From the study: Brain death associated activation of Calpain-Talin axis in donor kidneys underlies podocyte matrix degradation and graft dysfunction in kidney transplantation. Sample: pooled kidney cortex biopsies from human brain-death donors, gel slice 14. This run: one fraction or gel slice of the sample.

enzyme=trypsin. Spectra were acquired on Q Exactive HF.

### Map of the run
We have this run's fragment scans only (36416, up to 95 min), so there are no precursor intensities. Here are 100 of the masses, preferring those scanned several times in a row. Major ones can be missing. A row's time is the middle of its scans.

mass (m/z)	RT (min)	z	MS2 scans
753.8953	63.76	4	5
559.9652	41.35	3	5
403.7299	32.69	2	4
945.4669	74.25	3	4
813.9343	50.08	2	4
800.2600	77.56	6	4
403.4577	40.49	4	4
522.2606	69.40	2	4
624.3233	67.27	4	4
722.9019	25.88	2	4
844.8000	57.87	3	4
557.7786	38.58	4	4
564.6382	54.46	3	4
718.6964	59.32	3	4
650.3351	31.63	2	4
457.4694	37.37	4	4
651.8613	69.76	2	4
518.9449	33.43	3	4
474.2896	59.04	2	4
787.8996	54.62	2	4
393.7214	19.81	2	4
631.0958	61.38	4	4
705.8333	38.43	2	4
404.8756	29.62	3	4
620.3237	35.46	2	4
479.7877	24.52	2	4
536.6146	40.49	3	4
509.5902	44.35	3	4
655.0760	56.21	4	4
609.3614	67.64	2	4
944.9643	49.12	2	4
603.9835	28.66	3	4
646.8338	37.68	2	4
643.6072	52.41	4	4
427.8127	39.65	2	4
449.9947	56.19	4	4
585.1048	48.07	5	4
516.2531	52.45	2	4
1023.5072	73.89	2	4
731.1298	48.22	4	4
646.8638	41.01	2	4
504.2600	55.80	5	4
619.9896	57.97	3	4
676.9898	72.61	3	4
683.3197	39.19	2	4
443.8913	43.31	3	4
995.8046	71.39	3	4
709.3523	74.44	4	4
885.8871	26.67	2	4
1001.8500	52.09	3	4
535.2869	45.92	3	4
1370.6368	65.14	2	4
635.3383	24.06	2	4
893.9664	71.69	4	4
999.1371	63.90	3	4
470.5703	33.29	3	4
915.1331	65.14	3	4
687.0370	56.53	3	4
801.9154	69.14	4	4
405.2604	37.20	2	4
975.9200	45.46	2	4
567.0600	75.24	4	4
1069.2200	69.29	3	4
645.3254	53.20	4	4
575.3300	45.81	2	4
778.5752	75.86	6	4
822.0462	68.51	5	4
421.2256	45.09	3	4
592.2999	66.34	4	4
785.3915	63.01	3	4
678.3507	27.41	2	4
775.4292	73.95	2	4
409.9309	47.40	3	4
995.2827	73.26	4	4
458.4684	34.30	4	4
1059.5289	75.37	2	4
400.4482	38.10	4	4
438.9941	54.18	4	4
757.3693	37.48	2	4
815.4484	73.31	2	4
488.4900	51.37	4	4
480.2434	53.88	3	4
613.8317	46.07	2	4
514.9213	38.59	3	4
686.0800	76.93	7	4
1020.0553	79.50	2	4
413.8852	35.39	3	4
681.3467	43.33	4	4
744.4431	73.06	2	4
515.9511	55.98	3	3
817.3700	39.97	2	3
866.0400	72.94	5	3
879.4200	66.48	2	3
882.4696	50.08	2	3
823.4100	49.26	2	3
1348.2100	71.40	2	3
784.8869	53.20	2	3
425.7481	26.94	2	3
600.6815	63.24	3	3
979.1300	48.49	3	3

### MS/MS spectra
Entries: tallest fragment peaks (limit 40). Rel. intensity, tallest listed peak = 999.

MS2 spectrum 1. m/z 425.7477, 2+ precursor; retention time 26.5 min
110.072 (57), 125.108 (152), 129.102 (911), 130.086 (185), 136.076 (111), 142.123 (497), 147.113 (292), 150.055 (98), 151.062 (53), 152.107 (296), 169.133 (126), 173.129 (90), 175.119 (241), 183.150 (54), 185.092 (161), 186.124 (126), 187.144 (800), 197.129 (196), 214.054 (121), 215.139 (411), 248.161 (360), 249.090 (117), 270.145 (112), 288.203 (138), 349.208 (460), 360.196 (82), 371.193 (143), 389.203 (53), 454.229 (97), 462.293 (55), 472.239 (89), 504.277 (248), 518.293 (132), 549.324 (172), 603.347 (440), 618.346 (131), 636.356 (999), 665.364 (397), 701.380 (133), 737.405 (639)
Putative peptide: LTSSLTTK (0.99)
Annotated peaks:
110.072 57 unknown
125.108 152 unknown
129.102 911 y1-H2O
130.086 185 y1-NH3
136.076 111 unknown
142.123 497 unknown
147.113 292 y1
150.055 98 unknown
151.062 53 unknown
152.107 296 unknown
169.133 126 unknown
173.129 90 unknown
175.119 241 unknown
183.150 54 unknown
185.092 161 unknown
186.124 126 unknown
187.144 800 a2
197.129 196 b2-H2O
214.054 121 unknown
215.139 411 b2
248.161 360 y2
249.090 117 unknown
270.145 112 unknown
288.203 138 unknown
349.208 460 y3
360.196 82 unknown
371.193 143 b4-H2O
389.203 53 b4
454.229 97 unknown
462.293 55 y4
472.239 89 unknown
504.277 248 unknown
518.293 132 unknown
549.324 172 y5
603.347 440 unknown
618.346 131 y6-H2O
636.356 999 y6
665.364 397 unknown
701.380 133 unknown
737.405 639 y7

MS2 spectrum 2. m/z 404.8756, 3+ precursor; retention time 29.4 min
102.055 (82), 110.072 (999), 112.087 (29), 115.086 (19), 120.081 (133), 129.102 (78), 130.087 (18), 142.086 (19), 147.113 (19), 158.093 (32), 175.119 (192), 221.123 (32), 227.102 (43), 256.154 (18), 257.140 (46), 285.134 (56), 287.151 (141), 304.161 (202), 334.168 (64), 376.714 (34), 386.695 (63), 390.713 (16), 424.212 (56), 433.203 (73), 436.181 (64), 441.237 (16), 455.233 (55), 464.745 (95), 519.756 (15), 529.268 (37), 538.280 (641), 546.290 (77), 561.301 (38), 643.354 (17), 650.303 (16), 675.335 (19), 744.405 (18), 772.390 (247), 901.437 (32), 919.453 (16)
Putative peptide: HFRPELEER (0.99)
Annotated peaks:
102.055 82 E immonium
110.072 999 H immonium
112.087 29 R-NH3 immonium
115.086 19 unknown
120.081 133 F immonium
129.102 78 unknown
130.087 18 unknown
142.086 19 unknown
147.113 19 unknown
158.093 32 y1-NH3
175.119 192 y1
221.123 32 b3++
227.102 43 internal-PE
256.154 18 unknown
257.140 46 a2
285.134 56 b2
287.151 141 unknown
304.161 202 y2
334.168 64 b5++
376.714 34 unknown
386.695 63 y6++
390.713 16 b6++
424.212 56 b3-NH3
433.203 73 y3
436.181 64 unknown
441.237 16 b3
455.233 55 b7++
464.745 95 y7++
519.756 15 b8++
529.268 37 y4-NH3
538.280 641 b4
546.290 77 y4
561.301 38 unknown
643.354 17 unknown
650.303 16 b5-NH3
675.335 19 y5
744.405 18 unknown
772.390 247 y6
901.437 32 unknown
919.453 16 unknown

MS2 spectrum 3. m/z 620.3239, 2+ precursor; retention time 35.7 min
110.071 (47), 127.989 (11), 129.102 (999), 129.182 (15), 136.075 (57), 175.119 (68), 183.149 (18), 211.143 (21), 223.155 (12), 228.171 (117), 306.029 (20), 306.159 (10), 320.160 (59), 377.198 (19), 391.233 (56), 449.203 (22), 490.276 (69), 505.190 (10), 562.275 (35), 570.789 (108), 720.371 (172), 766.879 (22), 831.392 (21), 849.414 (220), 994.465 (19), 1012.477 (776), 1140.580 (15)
Putative peptide: VKYETELAMR (0.99)
Annotated peaks:
110.071 47 unknown
127.989 11 unknown
129.102 999 unknown
129.182 15 unknown
136.075 57 Y immonium
175.119 68 y1
183.149 18 unknown
211.143 21 b2-NH3
223.155 12 unknown
228.171 117 b2
306.029 20 unknown
306.159 10 y2
320.160 59 unknown
377.198 19 y3
391.233 56 b3
449.203 22 unknown
490.276 69 y4
505.190 10 unknown
562.275 35 y9-NH3++
570.789 108 y9++
720.371 172 y6
766.879 22 unknown
831.392 21 y7-H2O
849.414 220 y7
994.465 19 y8-H2O
1012.477 776 y8
1140.580 15 y9

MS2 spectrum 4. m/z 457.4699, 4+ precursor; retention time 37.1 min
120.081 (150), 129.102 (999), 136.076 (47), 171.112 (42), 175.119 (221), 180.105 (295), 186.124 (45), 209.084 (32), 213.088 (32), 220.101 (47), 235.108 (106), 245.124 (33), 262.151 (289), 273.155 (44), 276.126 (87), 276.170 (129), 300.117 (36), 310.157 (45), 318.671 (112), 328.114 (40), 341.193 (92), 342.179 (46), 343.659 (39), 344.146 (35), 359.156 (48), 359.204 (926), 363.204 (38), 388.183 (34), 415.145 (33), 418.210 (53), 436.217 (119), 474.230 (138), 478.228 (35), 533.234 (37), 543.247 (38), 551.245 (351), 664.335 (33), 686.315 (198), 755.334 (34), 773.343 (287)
Putative peptide: SGKYDLDFKSPDDPSR (0.99)
Annotated peaks:
120.081 150 F immonium
129.102 999 unknown
136.076 47 Y immonium
171.112 42 unknown
175.119 221 y1
180.105 295 y3++
186.124 45 internal-GK
209.084 32 unknown
213.088 32 internal-PD
220.101 47 unknown
235.108 106 unknown
245.124 33 y2-NH3
262.151 289 y2
273.155 44 b3
276.126 87 b5++
276.170 129 internal-FK
300.117 36 internal-SPD
310.157 45 unknown
318.671 112 unknown
328.114 40 internal-PDD
341.193 92 y3-H2O
342.179 46 y3-NH3
343.659 39 y6++
344.146 35 internal-DLD
359.156 48 unknown
359.204 926 y3
363.204 38 internal-FKS
388.183 34 unknown
415.145 33 internal-SPDD
418.210 53 b4-H2O
436.217 119 b4
474.230 138 y4
478.228 35 internal-DFKS
533.234 37 b5-H2O
543.247 38 unknown
551.245 351 b5
664.335 33 b6
686.315 198 y6
755.334 34 y7-H2O
773.343 287 y7

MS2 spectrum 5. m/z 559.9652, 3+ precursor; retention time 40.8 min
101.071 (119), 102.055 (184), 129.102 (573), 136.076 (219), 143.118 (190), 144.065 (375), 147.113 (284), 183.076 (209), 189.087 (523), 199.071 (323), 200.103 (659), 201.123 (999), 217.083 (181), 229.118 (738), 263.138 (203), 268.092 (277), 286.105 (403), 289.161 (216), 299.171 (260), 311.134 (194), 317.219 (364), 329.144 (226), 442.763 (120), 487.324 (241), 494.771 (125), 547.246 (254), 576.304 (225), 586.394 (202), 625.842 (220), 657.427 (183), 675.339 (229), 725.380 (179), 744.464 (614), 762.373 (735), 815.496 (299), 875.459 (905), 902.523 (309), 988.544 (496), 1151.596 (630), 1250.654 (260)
Putative peptide: VEAQVYILSKEEGGR (0.99)
Annotated peaks:
101.071 119 Q immonium
102.055 184 E immonium
129.102 573 unknown
136.076 219 Y immonium
143.118 190 unknown
144.065 375 unknown
147.113 284 unknown
183.076 209 unknown
189.087 523 unknown
199.071 323 unknown
200.103 659 internal-AQ
201.123 999 a2
217.083 181 unknown
229.118 738 b2
263.138 203 internal-VY
268.092 277 unknown
286.105 403 unknown
289.161 216 y3
299.171 260 internal-AQV
311.134 194 internal-EAQ-H2O
317.219 364 unknown
329.144 226 internal-EAQ
442.763 120 unknown
487.324 241 unknown
494.771 125 y9++
547.246 254 y5
576.304 225 y10++
586.394 202 unknown
625.842 220 y11++
657.427 183 unknown
675.339 229 y6
725.380 179 y13++
744.464 614 unknown
762.373 735 y7
815.496 299 unknown
875.459 905 y8
902.523 309 unknown
988.544 496 y9
1151.596 630 y10
1250.654 260 y11

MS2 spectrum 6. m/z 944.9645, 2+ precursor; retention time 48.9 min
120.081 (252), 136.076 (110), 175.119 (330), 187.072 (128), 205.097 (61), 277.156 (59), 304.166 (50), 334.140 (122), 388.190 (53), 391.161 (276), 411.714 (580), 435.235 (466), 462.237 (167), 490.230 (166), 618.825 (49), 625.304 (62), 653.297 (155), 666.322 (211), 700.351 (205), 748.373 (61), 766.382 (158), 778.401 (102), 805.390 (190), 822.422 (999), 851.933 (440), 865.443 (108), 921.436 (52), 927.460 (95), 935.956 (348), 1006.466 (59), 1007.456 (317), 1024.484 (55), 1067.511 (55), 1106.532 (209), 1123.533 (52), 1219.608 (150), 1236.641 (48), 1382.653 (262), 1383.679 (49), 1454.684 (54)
Putative peptide: GEFGVYLVSDGSSRPYR (0.99)
Annotated peaks:
120.081 252 F immonium
136.076 110 Y immonium
175.119 330 y1
187.072 128 b2
205.097 61 internal-FG
277.156 59 internal-YL
304.166 50 internal-FGV
334.140 122 b3
388.190 53 unknown
391.161 276 b4
411.714 580 unknown
435.235 466 y3
462.237 167 a5
490.230 166 b5
618.825 49 y11++
625.304 62 a6
653.297 155 b6
666.322 211 unknown
700.351 205 y12++
748.373 61 b7-H2O
766.382 158 b7
778.401 102 y14++
805.390 190 y7-NH3
822.422 999 y7
851.933 440 y15++
865.443 108 b8
921.436 52 unknown
927.460 95 unknown
935.956 348 parent-H2O++
1006.466 59 y9-H2O
1007.456 317 y9-NH3
1024.484 55 y9
1067.511 55 b10
1106.532 209 b11-H2O
1123.533 52 y10
1219.608 150 y11-NH3
1236.641 48 y11
1382.653 262 y12-NH3
1383.679 49 unknown
1454.684 54 b14

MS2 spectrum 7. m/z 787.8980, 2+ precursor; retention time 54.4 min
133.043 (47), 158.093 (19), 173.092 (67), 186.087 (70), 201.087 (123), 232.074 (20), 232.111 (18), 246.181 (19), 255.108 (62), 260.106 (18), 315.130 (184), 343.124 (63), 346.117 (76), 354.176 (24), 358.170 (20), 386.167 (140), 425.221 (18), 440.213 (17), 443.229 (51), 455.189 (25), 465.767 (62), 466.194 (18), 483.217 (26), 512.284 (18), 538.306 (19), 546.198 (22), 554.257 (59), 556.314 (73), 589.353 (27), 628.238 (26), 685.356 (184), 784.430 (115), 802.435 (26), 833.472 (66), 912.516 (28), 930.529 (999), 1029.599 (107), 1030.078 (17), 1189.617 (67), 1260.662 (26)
Putative peptide: AENAC[Carbamidomethyl]VPPFTIEVK (0.99)
Annotated peaks:
133.043 47 C(cam) immonium
158.093 19 internal-NA-CO
173.092 67 a2
186.087 70 internal-NA
201.087 123 b2
232.074 20 internal-AC[Carbamidomethyl]
232.111 18 internal-C[Carbamidomethyl]V-CO
246.181 19 y2
255.108 62 unknown
260.106 18 internal-C[Carbamidomethyl]V
315.130 184 b3
343.124 63 unknown
346.117 76 internal-NAC[Carbamidomethyl]
354.176 24 unknown
358.170 20 a4
386.167 140 b4
425.221 18 unknown
440.213 17 unknown
443.229 51 internal-PPFT
455.189 25 unknown
465.767 62 y8++
466.194 18 unknown
483.217 26 unknown
512.284 18 unknown
538.306 19 unknown
546.198 22 b5
554.257 59 unknown
556.314 73 internal-PPFTI
589.353 27 y5
628.238 26 b6-NH3
685.356 184 internal-PPFTIE
784.430 115 unknown
802.435 26 unknown
833.472 66 y7
912.516 28 y8-H2O
930.529 999 y8
1029.599 107 y9
1030.078 17 unknown
1189.617 67 y10
1260.662 26 y11

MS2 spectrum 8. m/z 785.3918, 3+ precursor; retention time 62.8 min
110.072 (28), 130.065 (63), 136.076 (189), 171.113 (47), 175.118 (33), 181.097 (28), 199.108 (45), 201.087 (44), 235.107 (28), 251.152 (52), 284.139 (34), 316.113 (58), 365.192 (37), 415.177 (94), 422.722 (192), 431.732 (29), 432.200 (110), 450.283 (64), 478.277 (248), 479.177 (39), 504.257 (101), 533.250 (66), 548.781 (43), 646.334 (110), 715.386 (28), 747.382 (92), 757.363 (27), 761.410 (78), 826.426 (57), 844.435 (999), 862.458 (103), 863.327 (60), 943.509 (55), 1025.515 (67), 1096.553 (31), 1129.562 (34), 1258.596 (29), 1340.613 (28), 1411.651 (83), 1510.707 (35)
Putative peptide: HLGGIPWTYAEDAVPTLTPC[Carbamidomethyl]R (0.99)
Annotated peaks:
110.072 28 H immonium
130.065 63 unknown
136.076 189 Y immonium
171.113 47 internal-LG
175.118 33 y1
181.097 28 internal-PT-H2O
199.108 45 internal-PT
201.087 44 internal-AE
235.107 28 internal-YA
251.152 52 b2
284.139 34 internal-PW
316.113 58 internal-AED
365.192 37 b4
415.177 94 y3-NH3
422.722 192 y7++
431.732 29 b8++
432.200 110 y3
450.283 64 a5
478.277 248 b5
479.177 39 internal-YAED
504.257 101 b9-H2O++
533.250 66 y4
548.781 43 b10++
646.334 110 y5
715.386 28 unknown
747.382 92 y6
757.363 27 unknown
761.410 78 b7
826.426 57 y7-H2O
844.435 999 y7
862.458 103 b8
863.327 60 unknown
943.509 55 y8
1025.515 67 b9
1096.553 31 b10
1129.562 34 y10
1258.596 29 y11
1340.613 28 b12
1411.651 83 b13
1510.707 35 b14

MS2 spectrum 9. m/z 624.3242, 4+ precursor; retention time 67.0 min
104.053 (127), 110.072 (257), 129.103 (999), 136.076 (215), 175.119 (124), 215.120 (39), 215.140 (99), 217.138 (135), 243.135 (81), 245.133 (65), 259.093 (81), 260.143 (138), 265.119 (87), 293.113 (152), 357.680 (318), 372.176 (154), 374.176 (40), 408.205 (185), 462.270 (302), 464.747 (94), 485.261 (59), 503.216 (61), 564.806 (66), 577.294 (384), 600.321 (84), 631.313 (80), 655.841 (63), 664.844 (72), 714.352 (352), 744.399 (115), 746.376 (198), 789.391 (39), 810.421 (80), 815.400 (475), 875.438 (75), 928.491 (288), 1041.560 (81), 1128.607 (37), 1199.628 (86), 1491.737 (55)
Putative peptide: KMLEEIMKYEASILTHDSSIR (0.99)
Annotated peaks:
104.053 127 M immonium
110.072 257 H immonium
129.103 999 unknown
136.076 215 Y immonium
175.119 124 y1
215.120 39 unknown
215.140 99 internal-LT
217.138 135 internal-ML-CO
243.135 81 internal-LE
245.133 65 internal-ML
259.093 81 internal-EE
260.143 138 b2
265.119 87 internal-YE-CO
293.113 152 internal-YE
357.680 318 y6++
372.176 154 internal-LEE
374.176 40 internal-MLE
408.205 185 y7++
462.270 302 y4
464.747 94 y8++
485.261 59 internal-LEEI
503.216 61 internal-MLEE
564.806 66 y10++
577.294 384 y5
600.321 84 y11++
631.313 80 b5
655.841 63 y12-H2O++
664.844 72 y12++
714.352 352 y6
744.399 115 b6
746.376 198 y13++
789.391 39 y20+++
810.421 80 y14++
815.400 475 y7
875.438 75 b7
928.491 288 y8
1041.560 81 y9
1128.607 37 y10
1199.628 86 y11
1491.737 55 y13

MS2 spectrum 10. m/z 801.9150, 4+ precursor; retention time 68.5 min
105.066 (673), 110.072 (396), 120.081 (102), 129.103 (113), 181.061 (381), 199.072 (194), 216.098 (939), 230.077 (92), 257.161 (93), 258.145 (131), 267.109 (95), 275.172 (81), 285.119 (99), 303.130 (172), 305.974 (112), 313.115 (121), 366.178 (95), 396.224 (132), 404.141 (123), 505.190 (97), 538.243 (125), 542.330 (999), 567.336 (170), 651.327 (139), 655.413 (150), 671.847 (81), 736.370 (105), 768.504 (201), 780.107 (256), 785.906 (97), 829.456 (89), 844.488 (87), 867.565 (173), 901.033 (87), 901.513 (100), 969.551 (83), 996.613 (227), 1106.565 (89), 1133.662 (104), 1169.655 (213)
Putative peptide: SQSSNDTFPTAMHIAAAIEVHEVLLPGLQK (0.90)
Annotated peaks:
105.066 673 unknown
110.072 396 H immonium
120.081 102 F immonium
129.103 113 y1-H2O
181.061 381 unknown
199.072 194 b2-NH3
216.098 939 b2
230.077 92 internal-ND
257.161 93 y2-H2O
258.145 131 y2-NH3
267.109 95 internal-HE
275.172 81 y2
285.119 99 b3-H2O
303.130 172 b3
305.974 112 unknown
313.115 121 unknown
366.178 95 internal-EVH
396.224 132 internal-PGLQ
404.141 123 internal-SSND
505.190 97 unknown
538.243 125 internal-PTAMH
542.330 999 y5
567.336 170 y10++
651.327 139 internal-PTAMHI
655.413 150 y6
671.847 81 unknown
736.370 105 unknown
768.504 201 y7
780.107 256 y22+++
785.906 97 unknown
829.456 89 unknown
844.488 87 y16++
867.565 173 y8
901.033 87 y17++
901.513 100 unknown
969.551 83 y18++
996.613 227 y9
1106.565 89 unknown
1133.662 104 y10
1169.655 213 y22++

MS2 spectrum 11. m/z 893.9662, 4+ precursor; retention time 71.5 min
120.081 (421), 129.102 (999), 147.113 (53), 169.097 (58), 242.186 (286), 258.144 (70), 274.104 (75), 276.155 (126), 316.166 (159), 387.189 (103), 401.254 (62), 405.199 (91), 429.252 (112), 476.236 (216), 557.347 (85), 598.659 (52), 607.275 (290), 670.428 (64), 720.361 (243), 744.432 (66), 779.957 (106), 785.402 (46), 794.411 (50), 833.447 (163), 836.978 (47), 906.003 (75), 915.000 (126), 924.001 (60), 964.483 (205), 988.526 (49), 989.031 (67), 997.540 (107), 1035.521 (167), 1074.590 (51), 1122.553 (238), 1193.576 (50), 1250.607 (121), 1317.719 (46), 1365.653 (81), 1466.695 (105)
Putative peptide: LKPAFIKPYGTVTAANSSFLTDGASAMLIMAEEK (0.99)
Annotated peaks:
120.081 421 F immonium
129.102 999 y1-H2O
147.113 53 y1
169.097 58 internal-PA
242.186 286 b2
258.144 70 y2-H2O
274.104 75 internal-TDG
276.155 126 y2
316.166 159 internal-PAF
387.189 103 y3-H2O
401.254 62 unknown
405.199 91 y3
429.252 112 internal-PAFI
476.236 216 y4
557.347 85 b5
598.659 52 unknown
607.275 290 y5
670.428 64 b6
720.361 243 y6
744.432 66 b14++
779.957 106 b15++
785.402 46 unknown
794.411 50 unknown
833.447 163 y7
836.978 47 b16++
906.003 75 unknown
915.000 126 b18-H2O++
924.001 60 b18++
964.483 205 y8
988.526 49 b19-H2O++
989.031 67 b19-NH3++
997.540 107 b19++
1035.521 167 y9
1074.590 51 unknown
1122.553 238 y10
1193.576 50 y11
1250.607 121 y12
1317.719 46 unknown
1365.653 81 y13
1466.695 105 y14

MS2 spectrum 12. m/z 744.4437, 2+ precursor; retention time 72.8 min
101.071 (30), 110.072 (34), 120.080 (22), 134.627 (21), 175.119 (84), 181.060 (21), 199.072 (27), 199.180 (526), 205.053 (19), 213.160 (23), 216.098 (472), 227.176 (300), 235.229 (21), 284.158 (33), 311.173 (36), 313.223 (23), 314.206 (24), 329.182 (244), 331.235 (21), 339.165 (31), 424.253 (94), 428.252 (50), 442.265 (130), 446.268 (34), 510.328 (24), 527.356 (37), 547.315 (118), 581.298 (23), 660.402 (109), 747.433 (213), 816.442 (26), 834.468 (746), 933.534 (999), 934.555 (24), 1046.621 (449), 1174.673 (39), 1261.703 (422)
Putative peptide: LISQIVSSITASLR (0.99)
Annotated peaks:
101.071 30 Q immonium
110.072 34 unknown
120.080 22 unknown
134.627 21 unknown
175.119 84 y1
181.060 21 unknown
199.072 27 unknown
199.180 526 a2
205.053 19 unknown
213.160 23 internal-IV
216.098 472 internal-SQ
227.176 300 b2
235.229 21 unknown
284.158 33 unknown
311.173 36 internal-ISQ-H2O
313.223 23 unknown
314.206 24 b3
329.182 244 internal-ISQ
331.235 21 unknown
339.165 31 unknown
424.253 94 b4-H2O
428.252 50 internal-SQIV
442.265 130 b4
446.268 34 y4
510.328 24 unknown
527.356 37 unknown
547.315 118 y5
581.298 23 unknown
660.402 109 y6
747.433 213 y7
816.442 26 y8-H2O
834.468 746 y8
933.534 999 y9
934.555 24 unknown
1046.621 449 y10
1174.673 39 y11
1261.703 422 y12

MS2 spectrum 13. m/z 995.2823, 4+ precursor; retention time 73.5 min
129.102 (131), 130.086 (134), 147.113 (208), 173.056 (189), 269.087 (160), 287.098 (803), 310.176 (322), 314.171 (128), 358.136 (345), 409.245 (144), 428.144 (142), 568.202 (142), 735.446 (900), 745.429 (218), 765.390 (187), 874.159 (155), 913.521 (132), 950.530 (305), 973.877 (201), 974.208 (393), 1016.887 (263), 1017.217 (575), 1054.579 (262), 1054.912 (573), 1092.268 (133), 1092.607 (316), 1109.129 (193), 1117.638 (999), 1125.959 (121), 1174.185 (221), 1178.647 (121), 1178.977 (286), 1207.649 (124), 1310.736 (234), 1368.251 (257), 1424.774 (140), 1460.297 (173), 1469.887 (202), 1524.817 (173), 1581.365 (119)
Putative peptide: DGNASGTTLLEALDC[Carbamidomethyl]ILPPTRPTDKPLRLPLQDVYK (0.98)
Annotated peaks:
129.102 131 y1-H2O
130.086 134 y1-NH3
147.113 208 y1
173.056 189 b2
269.087 160 b3-H2O
287.098 803 b3
310.176 322 y2
314.171 128 internal-LEA
358.136 345 b4
409.245 144 y3
428.144 142 b5-NH3
568.202 142 unknown
735.446 900 y12++
745.429 218 y19+++
765.390 187 unknown
874.159 155 y22+++
913.521 132 unknown
950.530 305 unknown
973.877 201 y25+++
974.208 393 y25+++ isotope
1016.887 263 y26+++
1017.217 575 y26+++ isotope
1054.579 262 y27+++
1054.912 573 y27+++ isotope
1092.268 133 y28+++
1092.607 316 y28+++ isotope
1109.129 193 y19-NH3++
1117.638 999 y19++
1125.959 121 y29+++
1174.185 221 y20++
1178.647 121 y31+++
1178.977 286 y31+++ isotope
1207.649 124 y32+++
1310.736 234 y22++
1368.251 257 y23++
1424.774 140 y24++
1460.297 173 y25++
1469.887 202 y12
1524.817 173 y26++
1581.365 119 y27++

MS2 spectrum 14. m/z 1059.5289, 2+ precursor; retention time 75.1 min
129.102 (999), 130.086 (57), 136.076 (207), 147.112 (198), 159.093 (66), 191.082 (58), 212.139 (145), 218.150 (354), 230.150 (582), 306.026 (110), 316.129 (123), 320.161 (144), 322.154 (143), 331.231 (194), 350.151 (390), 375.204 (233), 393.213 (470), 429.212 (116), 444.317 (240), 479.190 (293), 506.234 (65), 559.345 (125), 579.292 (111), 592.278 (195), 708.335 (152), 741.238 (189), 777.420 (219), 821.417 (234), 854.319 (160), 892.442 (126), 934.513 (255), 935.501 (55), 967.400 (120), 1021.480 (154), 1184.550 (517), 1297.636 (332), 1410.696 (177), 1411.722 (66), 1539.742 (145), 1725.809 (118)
Putative peptide: TKYWELIYEDSMDLIAK (0.99)
Annotated peaks:
129.102 999 y1-H2O
130.086 57 y1-NH3
136.076 207 Y immonium
147.112 198 y1
159.093 66 W immonium
191.082 58 unknown
212.139 145 b2-H2O
218.150 354 y2
230.150 582 b2
306.026 110 unknown
316.129 123 internal-WE
320.161 144 unknown
322.154 143 internal-YW-CO
331.231 194 y3
350.151 390 internal-YW
375.204 233 b3-H2O
393.213 470 b3
429.212 116 internal-WEL
444.317 240 y4
479.190 293 internal-YWE
506.234 65 unknown
559.345 125 y5
579.292 111 b4
592.278 195 internal-YWEL
708.335 152 b5
741.238 189 unknown
777.420 219 y7
821.417 234 b6
854.319 160 unknown
892.442 126 y8
934.513 255 b7
935.501 55 unknown
967.400 120 unknown
1021.480 154 y9
1184.550 517 y10
1297.636 332 y11
1410.696 177 unknown
1411.722 66 unknown
1539.742 145 y13
1725.809 118 unknown

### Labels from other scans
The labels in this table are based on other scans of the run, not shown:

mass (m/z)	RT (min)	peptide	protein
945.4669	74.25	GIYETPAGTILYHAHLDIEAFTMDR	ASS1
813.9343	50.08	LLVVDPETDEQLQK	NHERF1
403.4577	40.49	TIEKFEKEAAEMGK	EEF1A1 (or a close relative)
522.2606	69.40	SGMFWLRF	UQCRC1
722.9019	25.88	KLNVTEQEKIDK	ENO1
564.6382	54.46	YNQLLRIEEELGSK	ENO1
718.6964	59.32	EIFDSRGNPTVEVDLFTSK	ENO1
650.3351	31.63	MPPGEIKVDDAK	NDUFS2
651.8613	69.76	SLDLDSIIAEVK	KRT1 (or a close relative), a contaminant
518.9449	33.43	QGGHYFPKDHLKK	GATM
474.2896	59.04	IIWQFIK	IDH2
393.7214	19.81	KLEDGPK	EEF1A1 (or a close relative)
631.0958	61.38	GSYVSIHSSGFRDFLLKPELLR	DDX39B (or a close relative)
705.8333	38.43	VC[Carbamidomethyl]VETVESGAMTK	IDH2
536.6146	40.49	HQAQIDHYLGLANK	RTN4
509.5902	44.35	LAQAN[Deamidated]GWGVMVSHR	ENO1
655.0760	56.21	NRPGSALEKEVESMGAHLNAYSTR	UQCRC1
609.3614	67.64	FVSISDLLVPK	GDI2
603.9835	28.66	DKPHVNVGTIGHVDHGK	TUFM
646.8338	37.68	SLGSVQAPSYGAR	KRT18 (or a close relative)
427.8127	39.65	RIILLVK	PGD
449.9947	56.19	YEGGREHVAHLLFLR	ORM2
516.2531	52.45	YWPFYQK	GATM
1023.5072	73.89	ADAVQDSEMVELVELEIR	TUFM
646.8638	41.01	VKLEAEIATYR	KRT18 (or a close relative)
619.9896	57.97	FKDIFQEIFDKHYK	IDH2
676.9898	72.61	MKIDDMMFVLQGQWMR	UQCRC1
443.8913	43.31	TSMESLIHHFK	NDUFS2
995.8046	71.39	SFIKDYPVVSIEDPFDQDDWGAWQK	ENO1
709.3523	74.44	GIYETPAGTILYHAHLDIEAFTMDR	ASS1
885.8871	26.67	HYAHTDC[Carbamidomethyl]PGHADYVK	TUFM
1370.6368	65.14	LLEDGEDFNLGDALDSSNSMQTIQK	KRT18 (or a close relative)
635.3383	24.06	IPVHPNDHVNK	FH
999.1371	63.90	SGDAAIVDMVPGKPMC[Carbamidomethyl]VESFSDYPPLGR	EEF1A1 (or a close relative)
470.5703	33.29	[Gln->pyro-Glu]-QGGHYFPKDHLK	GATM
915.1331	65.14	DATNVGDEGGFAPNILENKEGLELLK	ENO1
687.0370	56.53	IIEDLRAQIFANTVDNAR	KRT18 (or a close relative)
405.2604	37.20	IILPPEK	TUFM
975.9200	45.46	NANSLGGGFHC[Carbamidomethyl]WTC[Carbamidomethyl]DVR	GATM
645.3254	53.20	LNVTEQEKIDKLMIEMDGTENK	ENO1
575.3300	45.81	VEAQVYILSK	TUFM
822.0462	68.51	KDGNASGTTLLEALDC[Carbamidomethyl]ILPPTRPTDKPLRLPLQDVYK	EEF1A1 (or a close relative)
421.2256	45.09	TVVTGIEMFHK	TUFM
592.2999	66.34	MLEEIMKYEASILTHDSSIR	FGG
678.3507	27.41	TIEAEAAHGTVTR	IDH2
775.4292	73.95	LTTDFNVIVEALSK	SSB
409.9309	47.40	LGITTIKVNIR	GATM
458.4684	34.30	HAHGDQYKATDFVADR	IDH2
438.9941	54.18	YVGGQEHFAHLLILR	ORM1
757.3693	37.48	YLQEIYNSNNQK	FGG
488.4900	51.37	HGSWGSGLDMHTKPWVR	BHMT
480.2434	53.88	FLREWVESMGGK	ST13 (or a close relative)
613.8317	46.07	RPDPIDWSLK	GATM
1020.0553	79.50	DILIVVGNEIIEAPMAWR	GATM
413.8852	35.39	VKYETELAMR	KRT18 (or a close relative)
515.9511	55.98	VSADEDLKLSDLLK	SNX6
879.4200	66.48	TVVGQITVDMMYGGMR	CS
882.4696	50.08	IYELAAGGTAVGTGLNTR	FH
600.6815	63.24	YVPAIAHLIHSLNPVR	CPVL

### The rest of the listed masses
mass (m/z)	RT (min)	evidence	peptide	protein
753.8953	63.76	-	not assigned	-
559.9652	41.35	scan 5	VEAQVYILSKEEGGR	TUFM
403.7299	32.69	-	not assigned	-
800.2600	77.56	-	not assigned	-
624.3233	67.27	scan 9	KMLEEIMKYEASILTHDSSIR	FGG
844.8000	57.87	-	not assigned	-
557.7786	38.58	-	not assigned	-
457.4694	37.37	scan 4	SGKYDLDFKSPDDPSR	ENO1
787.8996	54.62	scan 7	AENAC[Carbamidomethyl]VPPFTIEVK	GATM
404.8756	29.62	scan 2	HFRPELEER	NDUFV1
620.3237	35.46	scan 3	VKYETELAMR	KRT18 (or a close relative)
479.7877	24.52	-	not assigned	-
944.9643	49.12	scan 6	GEFGVYLVSDGSSRPYR	NDUFS2
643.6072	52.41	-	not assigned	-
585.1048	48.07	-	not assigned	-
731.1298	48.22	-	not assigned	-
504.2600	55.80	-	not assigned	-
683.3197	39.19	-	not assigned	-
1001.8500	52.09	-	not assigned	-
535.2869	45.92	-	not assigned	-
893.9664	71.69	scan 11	LKPAFIKPYGTVTAANSSFLTDGASAMLIMAEEK	HADHB
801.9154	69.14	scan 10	SQSSNDTFPTAMHIAAAIEVHEVLLPGLQK	FH
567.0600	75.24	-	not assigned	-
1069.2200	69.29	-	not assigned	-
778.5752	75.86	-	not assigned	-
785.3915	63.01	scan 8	HLGGIPWTYAEDAVPTLTPC[Carbamidomethyl]R	UQCRC1
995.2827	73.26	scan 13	DGNASGTTLLEALDC[Carbamidomethyl]ILPPTRPTDKPLRLPLQDVYK	EEF1A1 (or a close relative)
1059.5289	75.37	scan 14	TKYWELIYEDSMDLIAK	CS
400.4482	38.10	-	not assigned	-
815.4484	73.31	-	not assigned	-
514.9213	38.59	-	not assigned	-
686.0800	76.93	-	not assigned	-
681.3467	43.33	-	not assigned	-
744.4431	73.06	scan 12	LISQIVSSITASLR	TUBA1B (or a close relative)
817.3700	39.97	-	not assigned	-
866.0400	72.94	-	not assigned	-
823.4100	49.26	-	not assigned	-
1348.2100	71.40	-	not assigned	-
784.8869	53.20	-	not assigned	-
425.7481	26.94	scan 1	LTSSLTTK	UQCRC2 (or a close relative)
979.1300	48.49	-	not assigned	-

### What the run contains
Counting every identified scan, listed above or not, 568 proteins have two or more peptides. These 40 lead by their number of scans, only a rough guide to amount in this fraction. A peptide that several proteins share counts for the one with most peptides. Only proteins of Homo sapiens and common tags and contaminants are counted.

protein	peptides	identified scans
Alpha-enolase (ENO1, P06733)	61	557
Elongation factor 1-alpha 1 (EEF1A1, P68104) (or a close relative)	49	313
Glycine amidinotransferase, mitochondrial (GATM, P50440)	47	222
Keratin, type I cytoskeletal 18 (KRT18, P05783)	56	187
Elongation factor Tu, mitochondrial (TUFM, P49411)	44	183
Isocitrate dehydrogenase [NADP], mitochondrial (IDH2, P48735)	51	159
Argininosuccinate synthase (ASS1, P00966)	51	133
Trifunctional enzyme subunit beta, mitochondrial (HADHB, P55084)	46	127
Cytochrome b-c1 complex subunit 1, mitochondrial (UQCRC1, P31930)	38	112
Na(+)/H(+) exchange regulatory cofactor NHE-RF1 (NHERF1, O14745)	39	109
Citrate synthase, mitochondrial (CS, O75390)	27	92
Fibrinogen gamma chain (FGG, P02679)	30	88
Rab GDP dissociation inhibitor beta (GDI2, P50395)	48	87
Elongation factor 1-gamma (EEF1G, P26641)	34	81
Fumarate hydratase, mitochondrial (FH, P07954)	31	81
Betaine--homocysteine S-methyltransferase 1 (BHMT, Q93088)	33	78
NADH dehydrogenase [ubiquinone] iron-sulfur protein 2, mitochondrial (NDUFS2, O75306)	30	75
Tubulin beta-4B chain (TUBB4B, P68371)	29	65
Tubulin alpha-1B chain (TUBA1B, P68363) (or a close relative)	30	60
Cytochrome b-c1 complex subunit 2, mitochondrial (UQCRC2, P22695)	26	60
Vimentin (VIM, P08670)	41	59
6-phosphogluconate dehydrogenase, decarboxylating (PGD, P52209)	31	55
Keratin, type II cytoskeletal 8 (KRT8, P05787)	38	53
NADH dehydrogenase [ubiquinone] flavoprotein 1, mitochondrial (NDUFV1, P49821)	30	52
Hsc70-interacting protein (ST13, P50502)	28	52
Hydroxyproline dehydrogenase (PRODH2, Q9UF12)	26	48
Probable D-lactate dehydrogenase, mitochondrial (LDHD, Q86WU2)	31	47
Protein disulfide-isomerase A6 (PDIA6, Q15084)	22	47
Adenosylhomocysteinase (AHCY, P23526)	30	46
Homogentisate 1,2-dioxygenase (HGD, Q93099)	23	45
Flotillin-1 (FLOT1, O75955)	33	44
Spliceosome RNA helicase DDX39B (DDX39B, Q13838)	28	43
Actin, cytoplasmic 1 (ACTB, P60709)	28	42
Annexin A7 (ANXA7, P20073)	28	42
Actin-related protein 3 (ACTR3, P61158)	27	42
Alpha-1-antitrypsin (SERPINA1, P01009)	26	42
Epoxide hydrolase 1 (EPHX1, P07099)	29	41
Keratin, type II cytoskeletal 1 (KRT1, P04264), a common contaminant	30	40
Serine hydroxymethyltransferase, cytosolic (SHMT1, P34896)	26	40
Dynactin subunit 2 (DCTN2, Q13561)	26	40